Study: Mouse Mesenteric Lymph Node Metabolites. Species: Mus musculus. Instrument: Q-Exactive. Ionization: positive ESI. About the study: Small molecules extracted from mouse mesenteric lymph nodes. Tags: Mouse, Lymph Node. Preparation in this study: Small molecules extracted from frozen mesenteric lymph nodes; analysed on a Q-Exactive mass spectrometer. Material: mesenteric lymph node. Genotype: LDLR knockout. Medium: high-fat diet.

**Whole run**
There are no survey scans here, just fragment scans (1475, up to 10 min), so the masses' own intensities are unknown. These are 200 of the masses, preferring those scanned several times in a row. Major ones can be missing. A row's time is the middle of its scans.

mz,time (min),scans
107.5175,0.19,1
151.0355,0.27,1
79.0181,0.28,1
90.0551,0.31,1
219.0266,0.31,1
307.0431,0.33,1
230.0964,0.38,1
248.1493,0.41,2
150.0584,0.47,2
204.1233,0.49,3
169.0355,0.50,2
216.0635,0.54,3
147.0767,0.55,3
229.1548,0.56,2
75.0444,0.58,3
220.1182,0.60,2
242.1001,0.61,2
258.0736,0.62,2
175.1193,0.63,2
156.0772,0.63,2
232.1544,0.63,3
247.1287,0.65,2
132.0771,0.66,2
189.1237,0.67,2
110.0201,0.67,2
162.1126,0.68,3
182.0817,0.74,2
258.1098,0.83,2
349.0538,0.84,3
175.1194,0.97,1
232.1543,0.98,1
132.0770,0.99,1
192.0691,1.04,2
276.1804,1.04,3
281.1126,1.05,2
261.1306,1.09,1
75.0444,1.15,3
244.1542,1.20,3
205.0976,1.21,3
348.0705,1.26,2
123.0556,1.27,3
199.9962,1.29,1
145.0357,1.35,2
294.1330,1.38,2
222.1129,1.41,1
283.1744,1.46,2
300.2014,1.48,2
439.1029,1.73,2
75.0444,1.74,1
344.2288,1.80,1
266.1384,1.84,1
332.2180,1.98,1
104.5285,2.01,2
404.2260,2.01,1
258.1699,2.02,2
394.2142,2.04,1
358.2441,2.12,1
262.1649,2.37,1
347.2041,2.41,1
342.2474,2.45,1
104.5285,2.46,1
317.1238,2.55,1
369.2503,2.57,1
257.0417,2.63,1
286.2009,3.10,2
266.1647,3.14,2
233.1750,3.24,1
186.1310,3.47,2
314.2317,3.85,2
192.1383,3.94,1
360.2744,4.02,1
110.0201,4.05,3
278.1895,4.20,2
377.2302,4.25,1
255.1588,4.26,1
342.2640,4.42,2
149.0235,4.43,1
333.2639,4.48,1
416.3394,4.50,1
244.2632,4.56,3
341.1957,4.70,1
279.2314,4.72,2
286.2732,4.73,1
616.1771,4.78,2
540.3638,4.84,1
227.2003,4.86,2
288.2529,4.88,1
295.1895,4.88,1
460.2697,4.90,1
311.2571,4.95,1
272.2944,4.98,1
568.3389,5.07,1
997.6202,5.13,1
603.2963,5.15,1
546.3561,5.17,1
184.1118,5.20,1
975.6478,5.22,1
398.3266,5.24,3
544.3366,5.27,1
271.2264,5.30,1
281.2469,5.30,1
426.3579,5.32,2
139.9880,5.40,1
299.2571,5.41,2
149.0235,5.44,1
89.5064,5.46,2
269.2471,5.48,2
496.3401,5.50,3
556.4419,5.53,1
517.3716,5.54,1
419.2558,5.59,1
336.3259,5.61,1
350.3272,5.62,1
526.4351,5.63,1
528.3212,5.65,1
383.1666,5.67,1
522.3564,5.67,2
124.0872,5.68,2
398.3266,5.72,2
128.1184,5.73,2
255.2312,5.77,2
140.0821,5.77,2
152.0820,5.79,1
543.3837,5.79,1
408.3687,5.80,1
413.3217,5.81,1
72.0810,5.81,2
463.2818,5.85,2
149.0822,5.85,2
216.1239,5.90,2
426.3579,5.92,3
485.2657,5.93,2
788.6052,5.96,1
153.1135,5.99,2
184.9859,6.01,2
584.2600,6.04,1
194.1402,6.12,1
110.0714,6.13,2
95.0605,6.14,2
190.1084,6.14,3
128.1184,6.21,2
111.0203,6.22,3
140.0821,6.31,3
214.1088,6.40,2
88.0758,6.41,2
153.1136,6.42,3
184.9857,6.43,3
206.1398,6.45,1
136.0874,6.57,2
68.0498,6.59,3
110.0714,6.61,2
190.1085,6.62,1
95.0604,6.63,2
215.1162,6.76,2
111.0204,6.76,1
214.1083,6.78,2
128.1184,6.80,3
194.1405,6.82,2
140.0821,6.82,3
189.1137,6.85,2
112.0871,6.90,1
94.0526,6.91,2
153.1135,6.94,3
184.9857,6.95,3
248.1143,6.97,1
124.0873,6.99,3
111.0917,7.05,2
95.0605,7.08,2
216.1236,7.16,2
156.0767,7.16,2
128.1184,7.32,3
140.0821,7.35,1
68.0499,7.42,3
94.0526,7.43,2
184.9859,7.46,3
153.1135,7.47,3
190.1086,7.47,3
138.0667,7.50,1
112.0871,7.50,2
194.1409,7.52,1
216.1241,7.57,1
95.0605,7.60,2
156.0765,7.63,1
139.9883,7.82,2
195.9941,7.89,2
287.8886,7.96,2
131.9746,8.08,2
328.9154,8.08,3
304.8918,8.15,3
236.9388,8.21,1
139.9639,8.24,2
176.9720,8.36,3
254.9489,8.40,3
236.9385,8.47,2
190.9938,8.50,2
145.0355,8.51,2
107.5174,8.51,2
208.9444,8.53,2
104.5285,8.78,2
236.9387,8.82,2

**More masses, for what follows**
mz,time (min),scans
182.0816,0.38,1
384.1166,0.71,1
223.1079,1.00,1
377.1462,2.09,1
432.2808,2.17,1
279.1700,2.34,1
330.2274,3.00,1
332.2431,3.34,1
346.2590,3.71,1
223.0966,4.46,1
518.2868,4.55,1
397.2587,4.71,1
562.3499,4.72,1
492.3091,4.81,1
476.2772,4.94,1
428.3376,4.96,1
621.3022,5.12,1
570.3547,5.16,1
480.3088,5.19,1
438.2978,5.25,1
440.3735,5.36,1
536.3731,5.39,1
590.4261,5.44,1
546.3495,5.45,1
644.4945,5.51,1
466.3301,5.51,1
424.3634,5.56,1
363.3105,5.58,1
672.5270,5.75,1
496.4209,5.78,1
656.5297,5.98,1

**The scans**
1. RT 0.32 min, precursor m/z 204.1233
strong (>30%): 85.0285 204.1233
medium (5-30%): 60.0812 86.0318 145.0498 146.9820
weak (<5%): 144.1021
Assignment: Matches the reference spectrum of Acetylcarnitine. Formula C9H18NO4, ion [M]+, structure CC(=O)OC(CC(=O)O)C[N+](C)(C)C. Compound class: Lipids and lipid-like molecules / Fatty Acyls.
Peaks: 204.1233: C9H18NO4+ (precursor); 145.0498: C6H9O4+ (piece *CC(CC(=O)O)OC(C)=O); 144.1021: C7H14NO2+ (C2H4O2 lost); 85.0285: C4H5O2+ acylcarnitine marker; 60.0812: C3H10N+ protonated trimethylamine

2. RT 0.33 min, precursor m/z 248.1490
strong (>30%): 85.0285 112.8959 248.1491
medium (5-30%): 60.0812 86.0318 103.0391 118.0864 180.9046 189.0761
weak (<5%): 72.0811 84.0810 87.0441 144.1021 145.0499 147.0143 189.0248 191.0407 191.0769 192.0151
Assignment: Level 3: CAR 4:0;O | C11H21NO5 | [M+H]+. The places of the oxygens and of any double bond are not determined.
Peaks: 248.1491: C11H22NO5+ (precursor); 189.0761: C8H13O5+ (C3H9N lost); 145.0499: C6H9O4+; 144.1021: C7H14NO2+; 118.0864: C5H12NO2+; 103.0391: C4H7O3+; 87.0441: C4H7O2+; 85.0285: C4H5O2+; 60.0812: C3H10N+

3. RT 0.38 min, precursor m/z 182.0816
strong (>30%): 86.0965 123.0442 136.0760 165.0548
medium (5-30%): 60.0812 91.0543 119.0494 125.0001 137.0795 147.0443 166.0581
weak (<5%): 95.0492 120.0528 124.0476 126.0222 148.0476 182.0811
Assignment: C9H11NO3, [M+H]+: Tyrosine or an isomer (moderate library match). NC(Cc1ccc(O)cc1)C(=O)O. Compound class: Organic acids and derivatives > Carboxylic acids and derivatives.
Peaks: 182.0811: C9H12NO3+ (precursor); 165.0548: C9H9O3+ (NH3 lost); 147.0443: C9H7O2+ (H2O + NH3 lost); 136.0760: C8H10NO+ (CH2O2 lost); 123.0442: C7H7O2+ (C2H5NO lost); 119.0494: C8H7O+ (CH5NO2 lost); 95.0492: C6H7O+ (C3H5NO2 lost); 91.0543: C7H7+ (C2H5NO3 lost)

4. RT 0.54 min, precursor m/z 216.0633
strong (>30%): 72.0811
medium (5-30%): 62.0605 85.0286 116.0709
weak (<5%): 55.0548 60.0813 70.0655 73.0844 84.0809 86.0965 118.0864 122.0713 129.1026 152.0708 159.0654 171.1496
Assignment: [M+H]+ of C5H14NO6P, probably glycerol-3-phosphoethanolamine, NCCOP(=O)(O)OCC(O)CO. A better scan would help confirm this.
Chance of each structure for C5H14NO6P [M+H]+: glycerol-3-phosphoethanolamine, NCCOP(=O)(O)OCC(O)CO: 0.85; other: 0.15
Peaks: 118.0864: C5H12NO2+ (H3PO4 lost); 116.0709: C5H10NO2+; 85.0286: C4H5O2+; 72.0811: C4H10N+; 62.0605: C2H8NO+

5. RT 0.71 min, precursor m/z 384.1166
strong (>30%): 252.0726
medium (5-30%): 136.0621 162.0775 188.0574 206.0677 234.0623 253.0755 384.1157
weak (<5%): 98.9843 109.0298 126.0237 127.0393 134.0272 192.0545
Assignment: [M+H]+ of S-N6-succinyladenosine (C14H17N5O8); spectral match. O=C(O)CC(Nc1ncnc2c1ncn2C1OC(CO)C(O)C1O)C(=O)O. Class: Nucleosides, nucleotides, and analogues > Purine nucleosides.
Peaks: 384.1157: C14H18N5O8+ (precursor); 252.0726: C9H10N5O4+ (piece *n1cnc2c(NC(CC(=O)O)C(=O)O)ncnc21); 206.0677: C8H8N5O2+; 188.0574: C8H6N5O+; 162.0775: C7H8N5+; 136.0621: C5H6N5+ protonated adenine

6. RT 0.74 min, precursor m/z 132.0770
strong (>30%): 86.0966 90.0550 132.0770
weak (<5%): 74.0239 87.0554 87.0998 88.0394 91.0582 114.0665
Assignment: [M+H]+ of C4H9N3O2, probably Creatine, CN(CC(=O)O)C(=N)N. Class: Carboxylic acids and derivatives.
Chance of each structure for C4H9N3O2 [M+H]+: Creatine, CN(CC(=O)O)C(=N)N: 0.88; other: 0.12
Peaks: 132.0770: C4H10N3O2+ (precursor); 90.0550: C3H8NO2+ (CH2N2 lost)

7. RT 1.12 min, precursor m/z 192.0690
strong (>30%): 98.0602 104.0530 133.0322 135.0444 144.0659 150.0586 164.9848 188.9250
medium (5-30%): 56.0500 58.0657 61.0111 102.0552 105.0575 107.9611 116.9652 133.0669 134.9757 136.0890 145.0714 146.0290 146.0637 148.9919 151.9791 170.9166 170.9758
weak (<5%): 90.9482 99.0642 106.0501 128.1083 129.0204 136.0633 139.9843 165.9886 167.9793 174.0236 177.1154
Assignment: [M+H]+ of N-acetyl-dl-methionine (C7H13NO3S); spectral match. CSCCC(NC(C)=O)C(=O)O No standard was run, so an isomer is possible. Compound class: Organic acids and derivatives / Carboxylic acids and derivatives.
Peaks: 150.0586: C5H12NO2S+ (C2H2O lost); 146.0637: C6H12NOS+ (CH2O2 lost); 144.0659: C6H10NO3+ (CH4S lost); 133.0322: C5H9O2S+ (piece *C(CCSC)C(=O)O); 128.1083: C7H14NO+ (O2S lost); 106.0501: C3H8NO3+ (C4H6S lost); 104.0530: C4H10NS+ (C3H4O3 lost); 102.0552: C4H8NO2+ (C3H6OS lost); 98.0602: C5H8NO+ (C2H6O2S lost); 61.0111: C2H5S+; 58.0657: C3H8N+; 56.0500: C3H6N+

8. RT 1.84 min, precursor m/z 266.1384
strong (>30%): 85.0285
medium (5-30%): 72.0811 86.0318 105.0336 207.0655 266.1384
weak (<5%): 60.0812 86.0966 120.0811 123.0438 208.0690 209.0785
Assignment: C14H20NO4, seen as [M]+. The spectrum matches Benzoyl-carnitine, C[N+](C)(C)CC(CC(=O)O)OC(=O)c1ccccc1 (MSI level 2). Stereochemistry is not determined. (Benzene and substituted derivatives).
Peaks: 266.1384: C14H20NO4+ (precursor); 207.0655: C11H11O4+ (piece *CC(CC(=O)O)OC(=O)c1ccccc1); 123.0438: C7H7O2+ (piece *OC(=O)c1ccccc1); 105.0336: C7H5O+ benzoyl; 85.0285: C4H5O2+ acylcarnitine marker; 60.0812: C3H10N+ protonated trimethylamine

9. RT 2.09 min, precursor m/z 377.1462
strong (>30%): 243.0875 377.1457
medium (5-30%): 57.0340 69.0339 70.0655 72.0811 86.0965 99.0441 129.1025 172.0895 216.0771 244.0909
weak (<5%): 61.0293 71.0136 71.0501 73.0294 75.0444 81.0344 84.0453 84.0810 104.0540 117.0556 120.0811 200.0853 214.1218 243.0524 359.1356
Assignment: [M+H]+ of C17H20N4O6. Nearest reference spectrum Riboflavin, Cc1cc2nc3c(=O)[nH]c(=O)nc-3n(CC(O)C(O)C(O)CO)c2cc1C; the fit is partial, so an isomer is as likely. Class: Organoheterocyclic compounds > Pteridines and derivatives.
Peaks: 377.1457: C17H21N4O6+ (precursor); 359.1356: C17H19N4O5+ (H2O lost); 216.0771: C11H10N3O2+; 117.0556: C5H9O3+; 99.0441: C5H7O2+; 81.0344: C5H5O+; 75.0444: C3H7O2+; 73.0294: C3H5O2+; 71.0501: C4H7O+; 71.0136: C3H3O2+; 69.0339: C4H5O+; 61.0293: C2H5O2+; 57.0340: C3H5O+

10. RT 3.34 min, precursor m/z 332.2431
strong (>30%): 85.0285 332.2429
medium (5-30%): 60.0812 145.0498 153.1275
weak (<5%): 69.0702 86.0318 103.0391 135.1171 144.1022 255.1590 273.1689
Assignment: Lipid: CAR 10:0;O (C17H33NO5, [M+H]+).
Peaks: 332.2429: C17H34NO5+ (precursor); 153.1275: C10H17O+; 145.0498: C6H9O4+; 103.0391: C4H7O3+; 85.0285: C4H5O2+; 60.0812: C3H10N+

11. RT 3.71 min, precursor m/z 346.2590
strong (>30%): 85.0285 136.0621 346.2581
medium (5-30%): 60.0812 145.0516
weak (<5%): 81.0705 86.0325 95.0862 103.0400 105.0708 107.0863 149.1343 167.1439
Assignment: acylcarnitine; CAR 11:0;O; C18H35NO5; [M+H]+. Only the carbons, unsaturation and extra oxygens of the chain are known.
Peaks: 346.2581: C18H36NO5+ (precursor); 167.1439: C11H19O+; 85.0285: C4H5O2+; 60.0812: C3H10N+

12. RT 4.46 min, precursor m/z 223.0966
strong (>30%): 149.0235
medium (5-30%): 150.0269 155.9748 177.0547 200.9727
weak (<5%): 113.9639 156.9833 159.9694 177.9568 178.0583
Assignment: Best structure, with high confidence: Diethyl phthalate, CCOC(=O)c1ccccc1C(=O)OCC (C12H14O4, [M+H]+). Class: Benzene and substituted derivatives.
Chance of each structure for C12H14O4 [M+H]+: Diethyl phthalate, CCOC(=O)c1ccccc1C(=O)OCC: 0.92; other: 0.08
Peaks: 177.0547: C10H9O3+ (C2H6O lost); 149.0235: C8H5O3+ (C4H10O lost)

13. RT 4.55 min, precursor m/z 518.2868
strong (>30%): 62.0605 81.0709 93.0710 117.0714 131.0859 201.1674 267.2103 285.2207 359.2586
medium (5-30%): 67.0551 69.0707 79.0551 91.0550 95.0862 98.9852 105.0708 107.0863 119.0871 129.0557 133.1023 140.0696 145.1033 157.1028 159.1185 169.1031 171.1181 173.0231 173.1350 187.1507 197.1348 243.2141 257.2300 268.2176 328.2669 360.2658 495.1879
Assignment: Likely the lipid LPE 20:4;O (C25H44NO8P, [M+H]+).
Peaks: 360.2658: C19H39NO3P+; 359.2586: C23H35O3+; 285.2207: C20H29O+; 171.1181: C13H15+; 133.1023: C10H13+; 131.0859: C10H11+; 129.0557: C6H9O3+; 107.0863: C8H11+; 105.0708: C8H9+; 98.9852: H4O4P+; 95.0862: C7H11+; 93.0710: C7H9+; 91.0550: C7H7+; 81.0709: C6H9+; 79.0551: C6H7+; 69.0707: C5H9+; 67.0551: C5H7+; 62.0605: C2H8NO+

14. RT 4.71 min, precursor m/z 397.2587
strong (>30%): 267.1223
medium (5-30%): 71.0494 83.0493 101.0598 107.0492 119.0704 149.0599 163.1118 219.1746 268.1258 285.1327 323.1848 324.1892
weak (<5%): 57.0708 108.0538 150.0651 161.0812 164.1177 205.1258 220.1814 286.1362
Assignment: [M+H]+ of C22H36O6, probably CC(C)(C)c1cc(CCC(=O)OCC(CO)(CO)CO)cc(C(C)(C)C)c1O. Class: Fatty Acyls.
Chance of each structure for C22H36O6 [M+H]+: CC(C)(C)c1cc(CCC(=O)OCC(CO)(CO)CO)cc(C(C)(C)C)c1O: 0.71; CC(C)(C)c1cc(CCC(=O)C(O)C(CO)(CO)CO)cc(C(C)(C)C)c1O: 0.03; other: 0.26
Peaks: 323.1848: C18H27O5+ (C4H10O lost); 285.1327: C14H21O6+; 267.1223: C14H19O5+; 219.1746: C15H23O+ (piece *Cc1cc(C(C)(C)C)c(O)c(C(C)(C)C)c1); 163.1118: C11H15O+; 149.0599: C9H9O2+; 119.0704: C5H11O3+ (piece *CC(CO)(CO)CO); 107.0492: C7H7O+ hydroxybenzyl; 101.0598: C5H9O2+; 83.0493: C5H7O+; 71.0494: C4H7O+

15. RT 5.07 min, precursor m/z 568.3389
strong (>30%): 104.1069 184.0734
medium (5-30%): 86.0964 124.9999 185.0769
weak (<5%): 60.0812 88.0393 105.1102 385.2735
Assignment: lysophosphatidylcholine; LPC 22:6; C30H50NO7P; [M+H]+. The chain is known only by its carbons and double bonds.
Peaks: 184.0734: C5H15NO4P+; 124.9999: C2H6O4P+; 104.1069: C5H14NO+; 86.0964: C5H12N+; 60.0812: C3H10N+

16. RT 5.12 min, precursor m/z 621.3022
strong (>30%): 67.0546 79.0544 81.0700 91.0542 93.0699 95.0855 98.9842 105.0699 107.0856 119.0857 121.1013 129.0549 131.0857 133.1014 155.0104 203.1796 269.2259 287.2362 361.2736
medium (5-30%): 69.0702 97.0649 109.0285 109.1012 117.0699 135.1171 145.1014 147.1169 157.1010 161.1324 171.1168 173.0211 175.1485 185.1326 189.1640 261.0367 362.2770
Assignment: A weak lead: LPI 20:4, C29H49O12P, [M+H]+.
Peaks: 361.2736: C23H37O3+; 287.2362: C20H31O+; 269.2259: C20H29+; 261.0367: C6H14O9P+; 203.1796: C15H23+; 189.1640: C14H21+; 185.1326: C14H17+; 175.1485: C13H19+; 173.0211: C3H10O6P+; 171.1168: C13H15+; 161.1324: C12H17+; 157.1010: C12H13+; 155.0104: C3H8O5P+; 147.1169: C11H15+; 145.1014: C11H13+; 135.1171: C10H15+; 133.1014: C10H13+; 131.0857: C10H11+; 129.0549: C6H9O3+; 121.1013: C9H13+; 119.0857: C9H11+; 117.0699: C9H9+; 109.1012: C8H13+; 109.0285: C6H5O2+; 107.0856: C8H11+; 105.0699: C8H9+; 98.9842: H4O4P+; 97.0649: C6H9O+; 95.0855: C7H11+; 93.0699: C7H9+; 91.0542: C7H7+; 81.0700: C6H9+; 79.0544: C6H7+; 69.0702: C5H9+; 67.0546: C5H7+

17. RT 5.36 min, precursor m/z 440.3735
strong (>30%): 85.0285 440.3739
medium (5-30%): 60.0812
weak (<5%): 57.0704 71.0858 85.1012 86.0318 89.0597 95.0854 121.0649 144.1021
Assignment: Fragments are those of a acylcarnitine. Mass fits CAR 19:1, C26H49NO4, as [M+H]+. The chain is known only by its carbons and double bonds.
Peaks: 440.3739: C26H50NO4+ (precursor); 85.0285: C4H5O2+; 71.0858: C5H11+; 60.0812: C3H10N+

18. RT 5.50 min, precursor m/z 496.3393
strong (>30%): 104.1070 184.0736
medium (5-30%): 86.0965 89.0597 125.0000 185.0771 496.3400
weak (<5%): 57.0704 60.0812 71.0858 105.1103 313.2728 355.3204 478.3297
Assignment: Lipid: LPC 16:0 (C24H50NO7P, [M+H]+).
Peaks: 496.3400: C24H51NO7P+ (precursor); 478.3297: C24H49NO6P+ (H2O lost); 184.0736: C5H15NO4P+; 125.0000: C2H6O4P+; 104.1070: C5H14NO+; 86.0965: C5H12N+; 60.0812: C3H10N+

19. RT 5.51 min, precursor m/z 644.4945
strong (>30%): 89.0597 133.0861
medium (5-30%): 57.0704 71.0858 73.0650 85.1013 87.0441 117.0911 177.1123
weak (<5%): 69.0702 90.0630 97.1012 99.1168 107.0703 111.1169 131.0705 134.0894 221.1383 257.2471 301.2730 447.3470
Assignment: [M+NH4]+ of C32H66O11; a weak lead is CCCCCCCCCCCCOCCOCCOCCOCCOCCOCCOCCOCCOCCOCCO or something close to it. Class: Organooxygen compounds.
Peaks: 257.2471: C16H33O2+; 177.1123: C8H17O4+; 133.0861: C6H13O3+; 117.0911: C6H13O2+; 89.0597: C4H9O2+; 87.0441: C4H7O2+; 85.1013: C6H13+; 73.0650: C4H9O+; 71.0858: C5H11+; 57.0704: C4H9+

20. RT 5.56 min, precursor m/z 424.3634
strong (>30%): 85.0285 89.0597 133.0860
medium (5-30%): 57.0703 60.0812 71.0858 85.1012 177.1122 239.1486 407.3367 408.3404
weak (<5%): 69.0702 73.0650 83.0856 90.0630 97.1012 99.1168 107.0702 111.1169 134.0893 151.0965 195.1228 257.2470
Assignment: [M+NH4]+ of C22H46O6; a weak lead is Laureth-5, CCCCCCCCCCCCOCCOCCOCCOCCOCCO or something close to it. Class: Organooxygen compounds.
Peaks: 407.3367: C22H47O6+ (NH3 lost); 239.1486: C10H23O6+; 97.1012: C7H13+; 85.1012: C6H13+; 85.0285: C4H5O2+; 73.0650: C4H9O+; 71.0858: C5H11+; 57.0703: C4H9+

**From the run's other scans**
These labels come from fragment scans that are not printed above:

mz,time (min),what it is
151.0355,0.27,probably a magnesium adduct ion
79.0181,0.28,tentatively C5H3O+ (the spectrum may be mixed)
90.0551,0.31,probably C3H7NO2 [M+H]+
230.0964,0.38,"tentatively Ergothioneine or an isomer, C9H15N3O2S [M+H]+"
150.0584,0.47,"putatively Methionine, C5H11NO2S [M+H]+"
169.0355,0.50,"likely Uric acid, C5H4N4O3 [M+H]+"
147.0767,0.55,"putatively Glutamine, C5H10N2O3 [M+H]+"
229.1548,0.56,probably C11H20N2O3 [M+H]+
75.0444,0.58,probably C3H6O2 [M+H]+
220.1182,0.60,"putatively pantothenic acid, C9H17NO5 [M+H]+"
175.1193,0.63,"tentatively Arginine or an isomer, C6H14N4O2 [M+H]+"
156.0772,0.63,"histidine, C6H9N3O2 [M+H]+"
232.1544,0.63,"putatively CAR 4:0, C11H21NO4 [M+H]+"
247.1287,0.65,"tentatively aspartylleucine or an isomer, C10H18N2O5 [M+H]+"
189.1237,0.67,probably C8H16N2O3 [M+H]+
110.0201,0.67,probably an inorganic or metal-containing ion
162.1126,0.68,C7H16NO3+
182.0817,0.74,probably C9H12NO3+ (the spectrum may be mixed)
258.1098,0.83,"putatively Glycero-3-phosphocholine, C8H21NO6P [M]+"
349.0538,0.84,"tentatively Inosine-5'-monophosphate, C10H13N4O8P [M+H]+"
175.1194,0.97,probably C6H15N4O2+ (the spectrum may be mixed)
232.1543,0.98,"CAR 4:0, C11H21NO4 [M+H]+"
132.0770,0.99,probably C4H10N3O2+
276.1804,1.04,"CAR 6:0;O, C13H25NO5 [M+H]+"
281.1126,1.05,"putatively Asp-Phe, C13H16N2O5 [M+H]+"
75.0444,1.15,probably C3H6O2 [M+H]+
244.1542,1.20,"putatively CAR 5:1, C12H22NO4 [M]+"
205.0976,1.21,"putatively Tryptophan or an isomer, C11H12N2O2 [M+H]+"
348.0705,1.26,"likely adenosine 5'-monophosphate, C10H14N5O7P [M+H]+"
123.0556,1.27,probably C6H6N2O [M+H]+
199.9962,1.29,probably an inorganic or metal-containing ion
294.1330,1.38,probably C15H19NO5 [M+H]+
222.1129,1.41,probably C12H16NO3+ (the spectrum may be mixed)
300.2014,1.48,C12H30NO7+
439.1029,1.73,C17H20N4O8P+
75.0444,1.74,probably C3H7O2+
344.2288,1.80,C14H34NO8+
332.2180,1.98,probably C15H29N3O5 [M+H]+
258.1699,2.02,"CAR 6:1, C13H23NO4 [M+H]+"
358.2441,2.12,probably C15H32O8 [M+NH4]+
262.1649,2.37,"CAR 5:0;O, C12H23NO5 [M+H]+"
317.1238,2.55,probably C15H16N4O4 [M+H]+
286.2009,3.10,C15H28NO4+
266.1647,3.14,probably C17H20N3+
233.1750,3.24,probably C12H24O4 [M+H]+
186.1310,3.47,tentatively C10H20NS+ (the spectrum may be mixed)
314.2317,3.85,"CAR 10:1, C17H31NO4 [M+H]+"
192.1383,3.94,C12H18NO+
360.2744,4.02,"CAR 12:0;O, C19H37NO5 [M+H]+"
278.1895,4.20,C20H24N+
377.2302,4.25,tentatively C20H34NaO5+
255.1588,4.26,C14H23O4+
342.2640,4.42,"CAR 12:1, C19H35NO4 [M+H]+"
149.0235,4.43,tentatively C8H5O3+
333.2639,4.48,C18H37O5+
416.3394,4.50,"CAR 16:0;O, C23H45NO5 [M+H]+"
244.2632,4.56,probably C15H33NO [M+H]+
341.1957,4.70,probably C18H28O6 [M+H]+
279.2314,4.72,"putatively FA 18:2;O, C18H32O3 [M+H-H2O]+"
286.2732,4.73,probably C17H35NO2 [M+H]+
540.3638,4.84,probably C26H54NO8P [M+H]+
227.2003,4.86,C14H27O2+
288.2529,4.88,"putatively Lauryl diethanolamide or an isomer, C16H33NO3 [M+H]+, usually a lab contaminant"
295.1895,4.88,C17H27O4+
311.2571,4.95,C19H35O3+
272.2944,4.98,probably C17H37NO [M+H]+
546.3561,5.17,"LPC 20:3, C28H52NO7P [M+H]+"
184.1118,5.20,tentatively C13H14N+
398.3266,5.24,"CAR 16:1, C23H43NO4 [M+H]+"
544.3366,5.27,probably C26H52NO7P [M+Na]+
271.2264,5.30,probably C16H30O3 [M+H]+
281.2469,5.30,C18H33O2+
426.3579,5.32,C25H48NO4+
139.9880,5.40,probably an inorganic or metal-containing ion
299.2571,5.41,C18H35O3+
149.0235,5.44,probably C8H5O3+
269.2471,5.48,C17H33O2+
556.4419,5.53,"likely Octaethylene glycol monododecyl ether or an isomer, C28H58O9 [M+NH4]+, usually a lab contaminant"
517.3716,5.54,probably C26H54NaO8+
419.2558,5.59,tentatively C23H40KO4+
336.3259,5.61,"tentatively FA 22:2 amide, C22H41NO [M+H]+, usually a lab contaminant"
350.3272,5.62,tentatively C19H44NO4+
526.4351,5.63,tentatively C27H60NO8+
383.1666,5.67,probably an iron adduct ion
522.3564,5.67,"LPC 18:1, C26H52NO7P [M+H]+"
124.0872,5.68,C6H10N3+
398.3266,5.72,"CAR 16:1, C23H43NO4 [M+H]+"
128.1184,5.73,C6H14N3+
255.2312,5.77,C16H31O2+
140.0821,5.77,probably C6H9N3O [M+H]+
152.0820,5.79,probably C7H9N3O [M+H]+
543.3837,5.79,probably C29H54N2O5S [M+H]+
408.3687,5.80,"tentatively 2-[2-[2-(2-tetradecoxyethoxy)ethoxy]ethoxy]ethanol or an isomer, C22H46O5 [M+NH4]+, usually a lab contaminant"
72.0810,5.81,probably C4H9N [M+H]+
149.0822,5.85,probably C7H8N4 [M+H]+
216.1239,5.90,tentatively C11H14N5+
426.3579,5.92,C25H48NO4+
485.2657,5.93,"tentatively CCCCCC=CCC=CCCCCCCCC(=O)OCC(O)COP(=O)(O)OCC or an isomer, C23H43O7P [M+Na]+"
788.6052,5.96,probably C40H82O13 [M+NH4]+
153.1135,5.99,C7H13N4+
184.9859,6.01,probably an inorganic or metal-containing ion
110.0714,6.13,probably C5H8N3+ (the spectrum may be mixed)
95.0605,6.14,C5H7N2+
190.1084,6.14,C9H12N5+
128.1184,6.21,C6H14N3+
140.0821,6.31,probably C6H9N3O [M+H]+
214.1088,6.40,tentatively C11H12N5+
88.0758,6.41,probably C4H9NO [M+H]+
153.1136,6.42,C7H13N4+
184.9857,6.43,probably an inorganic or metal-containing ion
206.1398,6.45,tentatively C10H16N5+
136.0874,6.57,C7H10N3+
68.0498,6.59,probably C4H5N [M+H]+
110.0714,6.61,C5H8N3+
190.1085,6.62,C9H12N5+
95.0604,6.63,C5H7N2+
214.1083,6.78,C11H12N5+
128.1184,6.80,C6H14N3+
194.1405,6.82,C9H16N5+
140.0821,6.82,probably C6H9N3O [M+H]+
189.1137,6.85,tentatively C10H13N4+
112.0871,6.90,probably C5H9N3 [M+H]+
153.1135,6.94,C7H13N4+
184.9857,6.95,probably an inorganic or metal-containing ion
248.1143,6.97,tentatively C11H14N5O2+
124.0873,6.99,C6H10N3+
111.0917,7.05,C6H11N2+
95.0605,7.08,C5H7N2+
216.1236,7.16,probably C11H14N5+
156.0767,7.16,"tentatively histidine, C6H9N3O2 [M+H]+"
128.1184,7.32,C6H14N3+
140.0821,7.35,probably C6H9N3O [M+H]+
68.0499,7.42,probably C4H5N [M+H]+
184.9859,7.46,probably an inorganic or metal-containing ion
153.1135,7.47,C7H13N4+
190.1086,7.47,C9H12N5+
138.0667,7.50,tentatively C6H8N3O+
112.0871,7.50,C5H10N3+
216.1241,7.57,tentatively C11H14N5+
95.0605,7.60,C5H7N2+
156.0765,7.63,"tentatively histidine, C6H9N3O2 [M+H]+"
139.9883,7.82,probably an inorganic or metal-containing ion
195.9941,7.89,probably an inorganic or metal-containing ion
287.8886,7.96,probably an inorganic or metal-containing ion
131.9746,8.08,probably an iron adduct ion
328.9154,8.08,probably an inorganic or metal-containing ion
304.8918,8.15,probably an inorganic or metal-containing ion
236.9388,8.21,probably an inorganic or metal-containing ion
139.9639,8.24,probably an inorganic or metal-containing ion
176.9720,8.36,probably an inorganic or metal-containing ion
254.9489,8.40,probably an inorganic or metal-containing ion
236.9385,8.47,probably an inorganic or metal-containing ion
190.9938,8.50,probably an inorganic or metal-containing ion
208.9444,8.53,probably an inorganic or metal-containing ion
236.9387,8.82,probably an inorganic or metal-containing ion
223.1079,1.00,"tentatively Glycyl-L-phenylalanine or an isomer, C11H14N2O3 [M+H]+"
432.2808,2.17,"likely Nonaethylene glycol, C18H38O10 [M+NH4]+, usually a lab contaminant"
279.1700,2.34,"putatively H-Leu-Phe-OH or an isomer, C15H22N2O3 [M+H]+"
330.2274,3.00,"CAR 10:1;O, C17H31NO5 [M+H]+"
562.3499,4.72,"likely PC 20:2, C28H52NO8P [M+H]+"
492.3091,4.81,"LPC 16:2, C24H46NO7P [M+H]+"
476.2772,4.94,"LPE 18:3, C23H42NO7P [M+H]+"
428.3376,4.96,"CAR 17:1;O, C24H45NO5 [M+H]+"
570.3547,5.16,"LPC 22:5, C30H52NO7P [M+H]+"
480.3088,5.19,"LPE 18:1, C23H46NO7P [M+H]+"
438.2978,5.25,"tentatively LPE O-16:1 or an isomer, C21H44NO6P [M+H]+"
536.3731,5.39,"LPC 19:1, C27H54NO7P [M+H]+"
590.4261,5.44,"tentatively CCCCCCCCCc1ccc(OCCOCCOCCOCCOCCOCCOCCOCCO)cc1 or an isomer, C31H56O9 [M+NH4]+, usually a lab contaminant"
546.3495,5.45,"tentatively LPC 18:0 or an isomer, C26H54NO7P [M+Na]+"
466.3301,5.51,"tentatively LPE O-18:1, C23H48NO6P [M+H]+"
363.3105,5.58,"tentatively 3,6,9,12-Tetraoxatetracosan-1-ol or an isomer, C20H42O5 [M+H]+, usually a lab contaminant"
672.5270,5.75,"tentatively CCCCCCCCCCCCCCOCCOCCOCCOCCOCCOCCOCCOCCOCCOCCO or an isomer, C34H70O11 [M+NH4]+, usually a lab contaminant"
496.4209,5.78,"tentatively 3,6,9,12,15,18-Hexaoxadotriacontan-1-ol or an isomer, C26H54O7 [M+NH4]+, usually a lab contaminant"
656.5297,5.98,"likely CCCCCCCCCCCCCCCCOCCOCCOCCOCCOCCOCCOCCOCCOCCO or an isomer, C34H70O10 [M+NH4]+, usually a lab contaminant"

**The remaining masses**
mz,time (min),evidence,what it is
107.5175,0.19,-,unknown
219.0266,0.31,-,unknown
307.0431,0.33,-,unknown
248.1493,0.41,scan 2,"CAR 4:0;O, C11H21NO5 [M+H]+"
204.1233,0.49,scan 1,"putatively Acetylcarnitine, C9H18NO4 [M]+"
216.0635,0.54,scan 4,"likely glycerol-3-phosphoethanolamine, C5H14NO6P [M+H]+"
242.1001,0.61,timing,probably [M+Na]+ of the molecule that gives 220.1182 (putatively pantothenic acid)
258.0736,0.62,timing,probably [M+K]+ of the molecule that gives 220.1182 (putatively pantothenic acid)
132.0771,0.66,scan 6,"likely Creatine, C4H9N3O2 [M+H]+"
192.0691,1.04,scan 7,"putatively N-acetyl-dl-methionine, C7H13NO3S [M+H]+"
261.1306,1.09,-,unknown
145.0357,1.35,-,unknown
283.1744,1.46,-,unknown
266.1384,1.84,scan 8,"putatively Benzoyl-carnitine, C14H20NO4 [M]+"
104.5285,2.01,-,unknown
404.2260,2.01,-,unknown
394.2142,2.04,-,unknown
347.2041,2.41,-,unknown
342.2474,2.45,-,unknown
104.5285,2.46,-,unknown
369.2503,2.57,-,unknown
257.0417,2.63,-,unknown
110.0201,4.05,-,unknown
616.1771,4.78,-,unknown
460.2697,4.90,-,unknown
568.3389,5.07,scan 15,"LPC 22:6, C30H50NO7P [M+H]+"
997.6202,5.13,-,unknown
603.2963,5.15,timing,probably [M+H-H2O]+ of the molecule that gives 621.3022 (tentatively LPI 20:4)
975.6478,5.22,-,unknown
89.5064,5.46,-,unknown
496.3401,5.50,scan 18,"LPC 16:0, C24H50NO7P [M+H]+"
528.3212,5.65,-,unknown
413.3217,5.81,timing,"probably [M+Na]+ of the molecule that gives 408.3687 (C22H46O5), usually a lab contaminant"
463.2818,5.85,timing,probably [M+H]+ of the molecule that gives 485.2657 (tentatively CCCCCC=CCC=CCCCCCCCC(=O)OCC(O)COP(=O)(O)OCC or an isomer)
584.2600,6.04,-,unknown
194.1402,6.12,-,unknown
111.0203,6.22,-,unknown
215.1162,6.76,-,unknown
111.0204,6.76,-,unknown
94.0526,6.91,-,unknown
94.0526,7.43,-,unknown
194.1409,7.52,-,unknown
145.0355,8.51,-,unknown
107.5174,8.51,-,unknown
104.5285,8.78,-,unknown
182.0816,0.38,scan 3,"tentatively Tyrosine or an isomer, C9H11NO3 [M+H]+"
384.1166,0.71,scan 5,"putatively S-N6-succinyladenosine, C14H17N5O8 [M+H]+"
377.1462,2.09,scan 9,"tentatively Riboflavin or an isomer, C17H20N4O6 [M+H]+"
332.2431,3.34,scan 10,"CAR 10:0;O, C17H33NO5 [M+H]+"
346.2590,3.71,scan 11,"CAR 11:0;O, C18H35NO5 [M+H]+"
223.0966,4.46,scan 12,"Diethyl phthalate, C12H14O4 [M+H]+, usually a lab contaminant"
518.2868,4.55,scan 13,"likely LPE 20:4;O, C25H44NO8P [M+H]+"
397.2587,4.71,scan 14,"likely CC(C)(C)c1cc(CCC(=O)OCC(CO)(CO)CO)cc(C(C)(C)C)c1O, C22H36O6 [M+H]+, usually a lab contaminant"
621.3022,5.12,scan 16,"tentatively LPI 20:4, C29H49O12P [M+H]+"
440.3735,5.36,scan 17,"CAR 19:1, C26H49NO4 [M+H]+"
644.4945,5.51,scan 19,"tentatively CCCCCCCCCCCCOCCOCCOCCOCCOCCOCCOCCOCCOCCOCCO or an isomer, C32H66O11 [M+NH4]+, usually a lab contaminant"
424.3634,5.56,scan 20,"tentatively Laureth-5 or an isomer, C22H46O6 [M+NH4]+, usually a lab contaminant"

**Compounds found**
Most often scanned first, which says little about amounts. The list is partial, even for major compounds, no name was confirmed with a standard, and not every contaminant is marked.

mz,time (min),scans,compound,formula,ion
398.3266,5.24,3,CAR 16:1,C23H43NO4,[M+H]+
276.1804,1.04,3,CAR 6:0;O,C13H25NO5,[M+H]+
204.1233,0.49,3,putatively Acetylcarnitine,C9H18NO4,[M]+
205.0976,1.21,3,putatively Tryptophan or an isomer,C11H12N2O2,[M+H]+
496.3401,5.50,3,LPC 16:0,C24H50NO7P,[M+H]+
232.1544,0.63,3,putatively CAR 4:0,C11H21NO4,[M+H]+
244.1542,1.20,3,putatively CAR 5:1,C12H22NO4,[M]+
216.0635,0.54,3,likely glycerol-3-phosphoethanolamine,C5H14NO6P,[M+H]+
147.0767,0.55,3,putatively Glutamine,C5H10N2O3,[M+H]+
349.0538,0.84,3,tentatively Inosine-5'-monophosphate,C10H13N4O8P,[M+H]+
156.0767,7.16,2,tentatively histidine,C6H9N3O2,[M+H]+
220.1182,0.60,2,putatively pantothenic acid,C9H17NO5,[M+H]+
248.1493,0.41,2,CAR 4:0;O,C11H21NO5,[M+H]+
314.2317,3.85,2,CAR 10:1,C17H31NO4,[M+H]+
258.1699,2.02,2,CAR 6:1,C13H23NO4,[M+H]+
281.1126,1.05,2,putatively Asp-Phe,C13H16N2O5,[M+H]+
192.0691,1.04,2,putatively N-acetyl-dl-methionine,C7H13NO3S,[M+H]+
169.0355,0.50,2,likely Uric acid,C5H4N4O3,[M+H]+
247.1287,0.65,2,tentatively aspartylleucine or an isomer,C10H18N2O5,[M+H]+
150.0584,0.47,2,putatively Methionine,C5H11NO2S,[M+H]+
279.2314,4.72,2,putatively FA 18:2;O,C18H32O3,[M+H-H2O]+
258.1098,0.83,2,putatively Glycero-3-phosphocholine,C8H21NO6P,[M]+
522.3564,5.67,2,LPC 18:1,C26H52NO7P,[M+H]+
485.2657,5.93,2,tentatively CCCCCC=CCC=CCCCCCCCC(=O)OCC(O)COP(=O)(O)OCC or an isomer,C23H43O7P,[M+Na]+
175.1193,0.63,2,tentatively Arginine or an isomer,C6H14N4O2,[M+H]+
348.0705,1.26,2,likely adenosine 5'-monophosphate,C10H14N5O7P,[M+H]+
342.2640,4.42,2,CAR 12:1,C19H35NO4,[M+H]+
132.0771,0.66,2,likely Creatine,C4H9N3O2,[M+H]+
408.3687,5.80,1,"tentatively 2-[2-[2-(2-tetradecoxyethoxy)ethoxy]ethoxy]ethanol or an isomer, usually a lab contaminant",C22H46O5,[M+NH4]+
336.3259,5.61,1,"tentatively FA 22:2 amide, usually a lab contaminant",C22H41NO,[M+H]+
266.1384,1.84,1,putatively Benzoyl-carnitine,C14H20NO4,[M]+
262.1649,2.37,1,CAR 5:0;O,C12H23NO5,[M+H]+
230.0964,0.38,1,tentatively Ergothioneine or an isomer,C9H15N3O2S,[M+H]+
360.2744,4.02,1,CAR 12:0;O,C19H37NO5,[M+H]+
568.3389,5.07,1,LPC 22:6,C30H50NO7P,[M+H]+
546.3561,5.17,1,LPC 20:3,C28H52NO7P,[M+H]+
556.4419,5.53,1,"likely Octaethylene glycol monododecyl ether or an isomer, usually a lab contaminant",C28H58O9,[M+NH4]+
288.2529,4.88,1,"putatively Lauryl diethanolamide or an isomer, usually a lab contaminant",C16H33NO3,[M+H]+
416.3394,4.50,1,CAR 16:0;O,C23H45NO5,[M+H]+
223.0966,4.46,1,"Diethyl phthalate, usually a lab contaminant",C12H14O4,[M+H]+
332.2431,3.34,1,CAR 10:0;O,C17H33NO5,[M+H]+
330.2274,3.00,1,CAR 10:1;O,C17H31NO5,[M+H]+
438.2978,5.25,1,tentatively LPE O-16:1 or an isomer,C21H44NO6P,[M+H]+
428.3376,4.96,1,CAR 17:1;O,C24H45NO5,[M+H]+
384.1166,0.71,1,putatively S-N6-succinyladenosine,C14H17N5O8,[M+H]+
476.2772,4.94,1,LPE 18:3,C23H42NO7P,[M+H]+
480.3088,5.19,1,LPE 18:1,C23H46NO7P,[M+H]+
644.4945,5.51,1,"tentatively CCCCCCCCCCCCOCCOCCOCCOCCOCCOCCOCCOCCOCCOCCO or an isomer, usually a lab contaminant",C32H66O11,[M+NH4]+
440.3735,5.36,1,CAR 19:1,C26H49NO4,[M+H]+
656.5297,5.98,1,"likely CCCCCCCCCCCCCCCCOCCOCCOCCOCCOCCOCCOCCOCCOCCO or an isomer, usually a lab contaminant",C34H70O10,[M+NH4]+
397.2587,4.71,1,"likely CC(C)(C)c1cc(CCC(=O)OCC(CO)(CO)CO)cc(C(C)(C)C)c1O, usually a lab contaminant",C22H36O6,[M+H]+
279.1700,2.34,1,putatively H-Leu-Phe-OH or an isomer,C15H22N2O3,[M+H]+
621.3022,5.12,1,tentatively LPI 20:4,C29H49O12P,[M+H]+
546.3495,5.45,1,tentatively LPC 18:0 or an isomer,C26H54NO7P,[M+Na]+
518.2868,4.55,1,likely LPE 20:4;O,C25H44NO8P,[M+H]+
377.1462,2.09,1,tentatively Riboflavin or an isomer,C17H20N4O6,[M+H]+
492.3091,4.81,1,LPC 16:2,C24H46NO7P,[M+H]+
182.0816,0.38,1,tentatively Tyrosine or an isomer,C9H11NO3,[M+H]+
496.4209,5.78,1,"tentatively 3,6,9,12,15,18-Hexaoxadotriacontan-1-ol or an isomer, usually a lab contaminant",C26H54O7,[M+NH4]+
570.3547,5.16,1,LPC 22:5,C30H52NO7P,[M+H]+
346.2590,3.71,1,CAR 11:0;O,C18H35NO5,[M+H]+
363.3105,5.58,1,"tentatively 3,6,9,12-Tetraoxatetracosan-1-ol or an isomer, usually a lab contaminant",C20H42O5,[M+H]+
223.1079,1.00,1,tentatively Glycyl-L-phenylalanine or an isomer,C11H14N2O3,[M+H]+
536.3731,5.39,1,LPC 19:1,C27H54NO7P,[M+H]+
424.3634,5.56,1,"tentatively Laureth-5 or an isomer, usually a lab contaminant",C22H46O6,[M+NH4]+
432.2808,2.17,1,"likely Nonaethylene glycol, usually a lab contaminant",C18H38O10,[M+NH4]+
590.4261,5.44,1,"tentatively CCCCCCCCCc1ccc(OCCOCCOCCOCCOCCOCCOCCOCCO)cc1 or an isomer, usually a lab contaminant",C31H56O9,[M+NH4]+
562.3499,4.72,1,likely PC 20:2,C28H52NO8P,[M+H]+
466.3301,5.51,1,tentatively LPE O-18:1,C23H48NO6P,[M+H]+
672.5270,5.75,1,"tentatively CCCCCCCCCCCCCCOCCOCCOCCOCCOCCOCCOCCOCCOCCOCCO or an isomer, usually a lab contaminant",C34H70O11,[M+NH4]+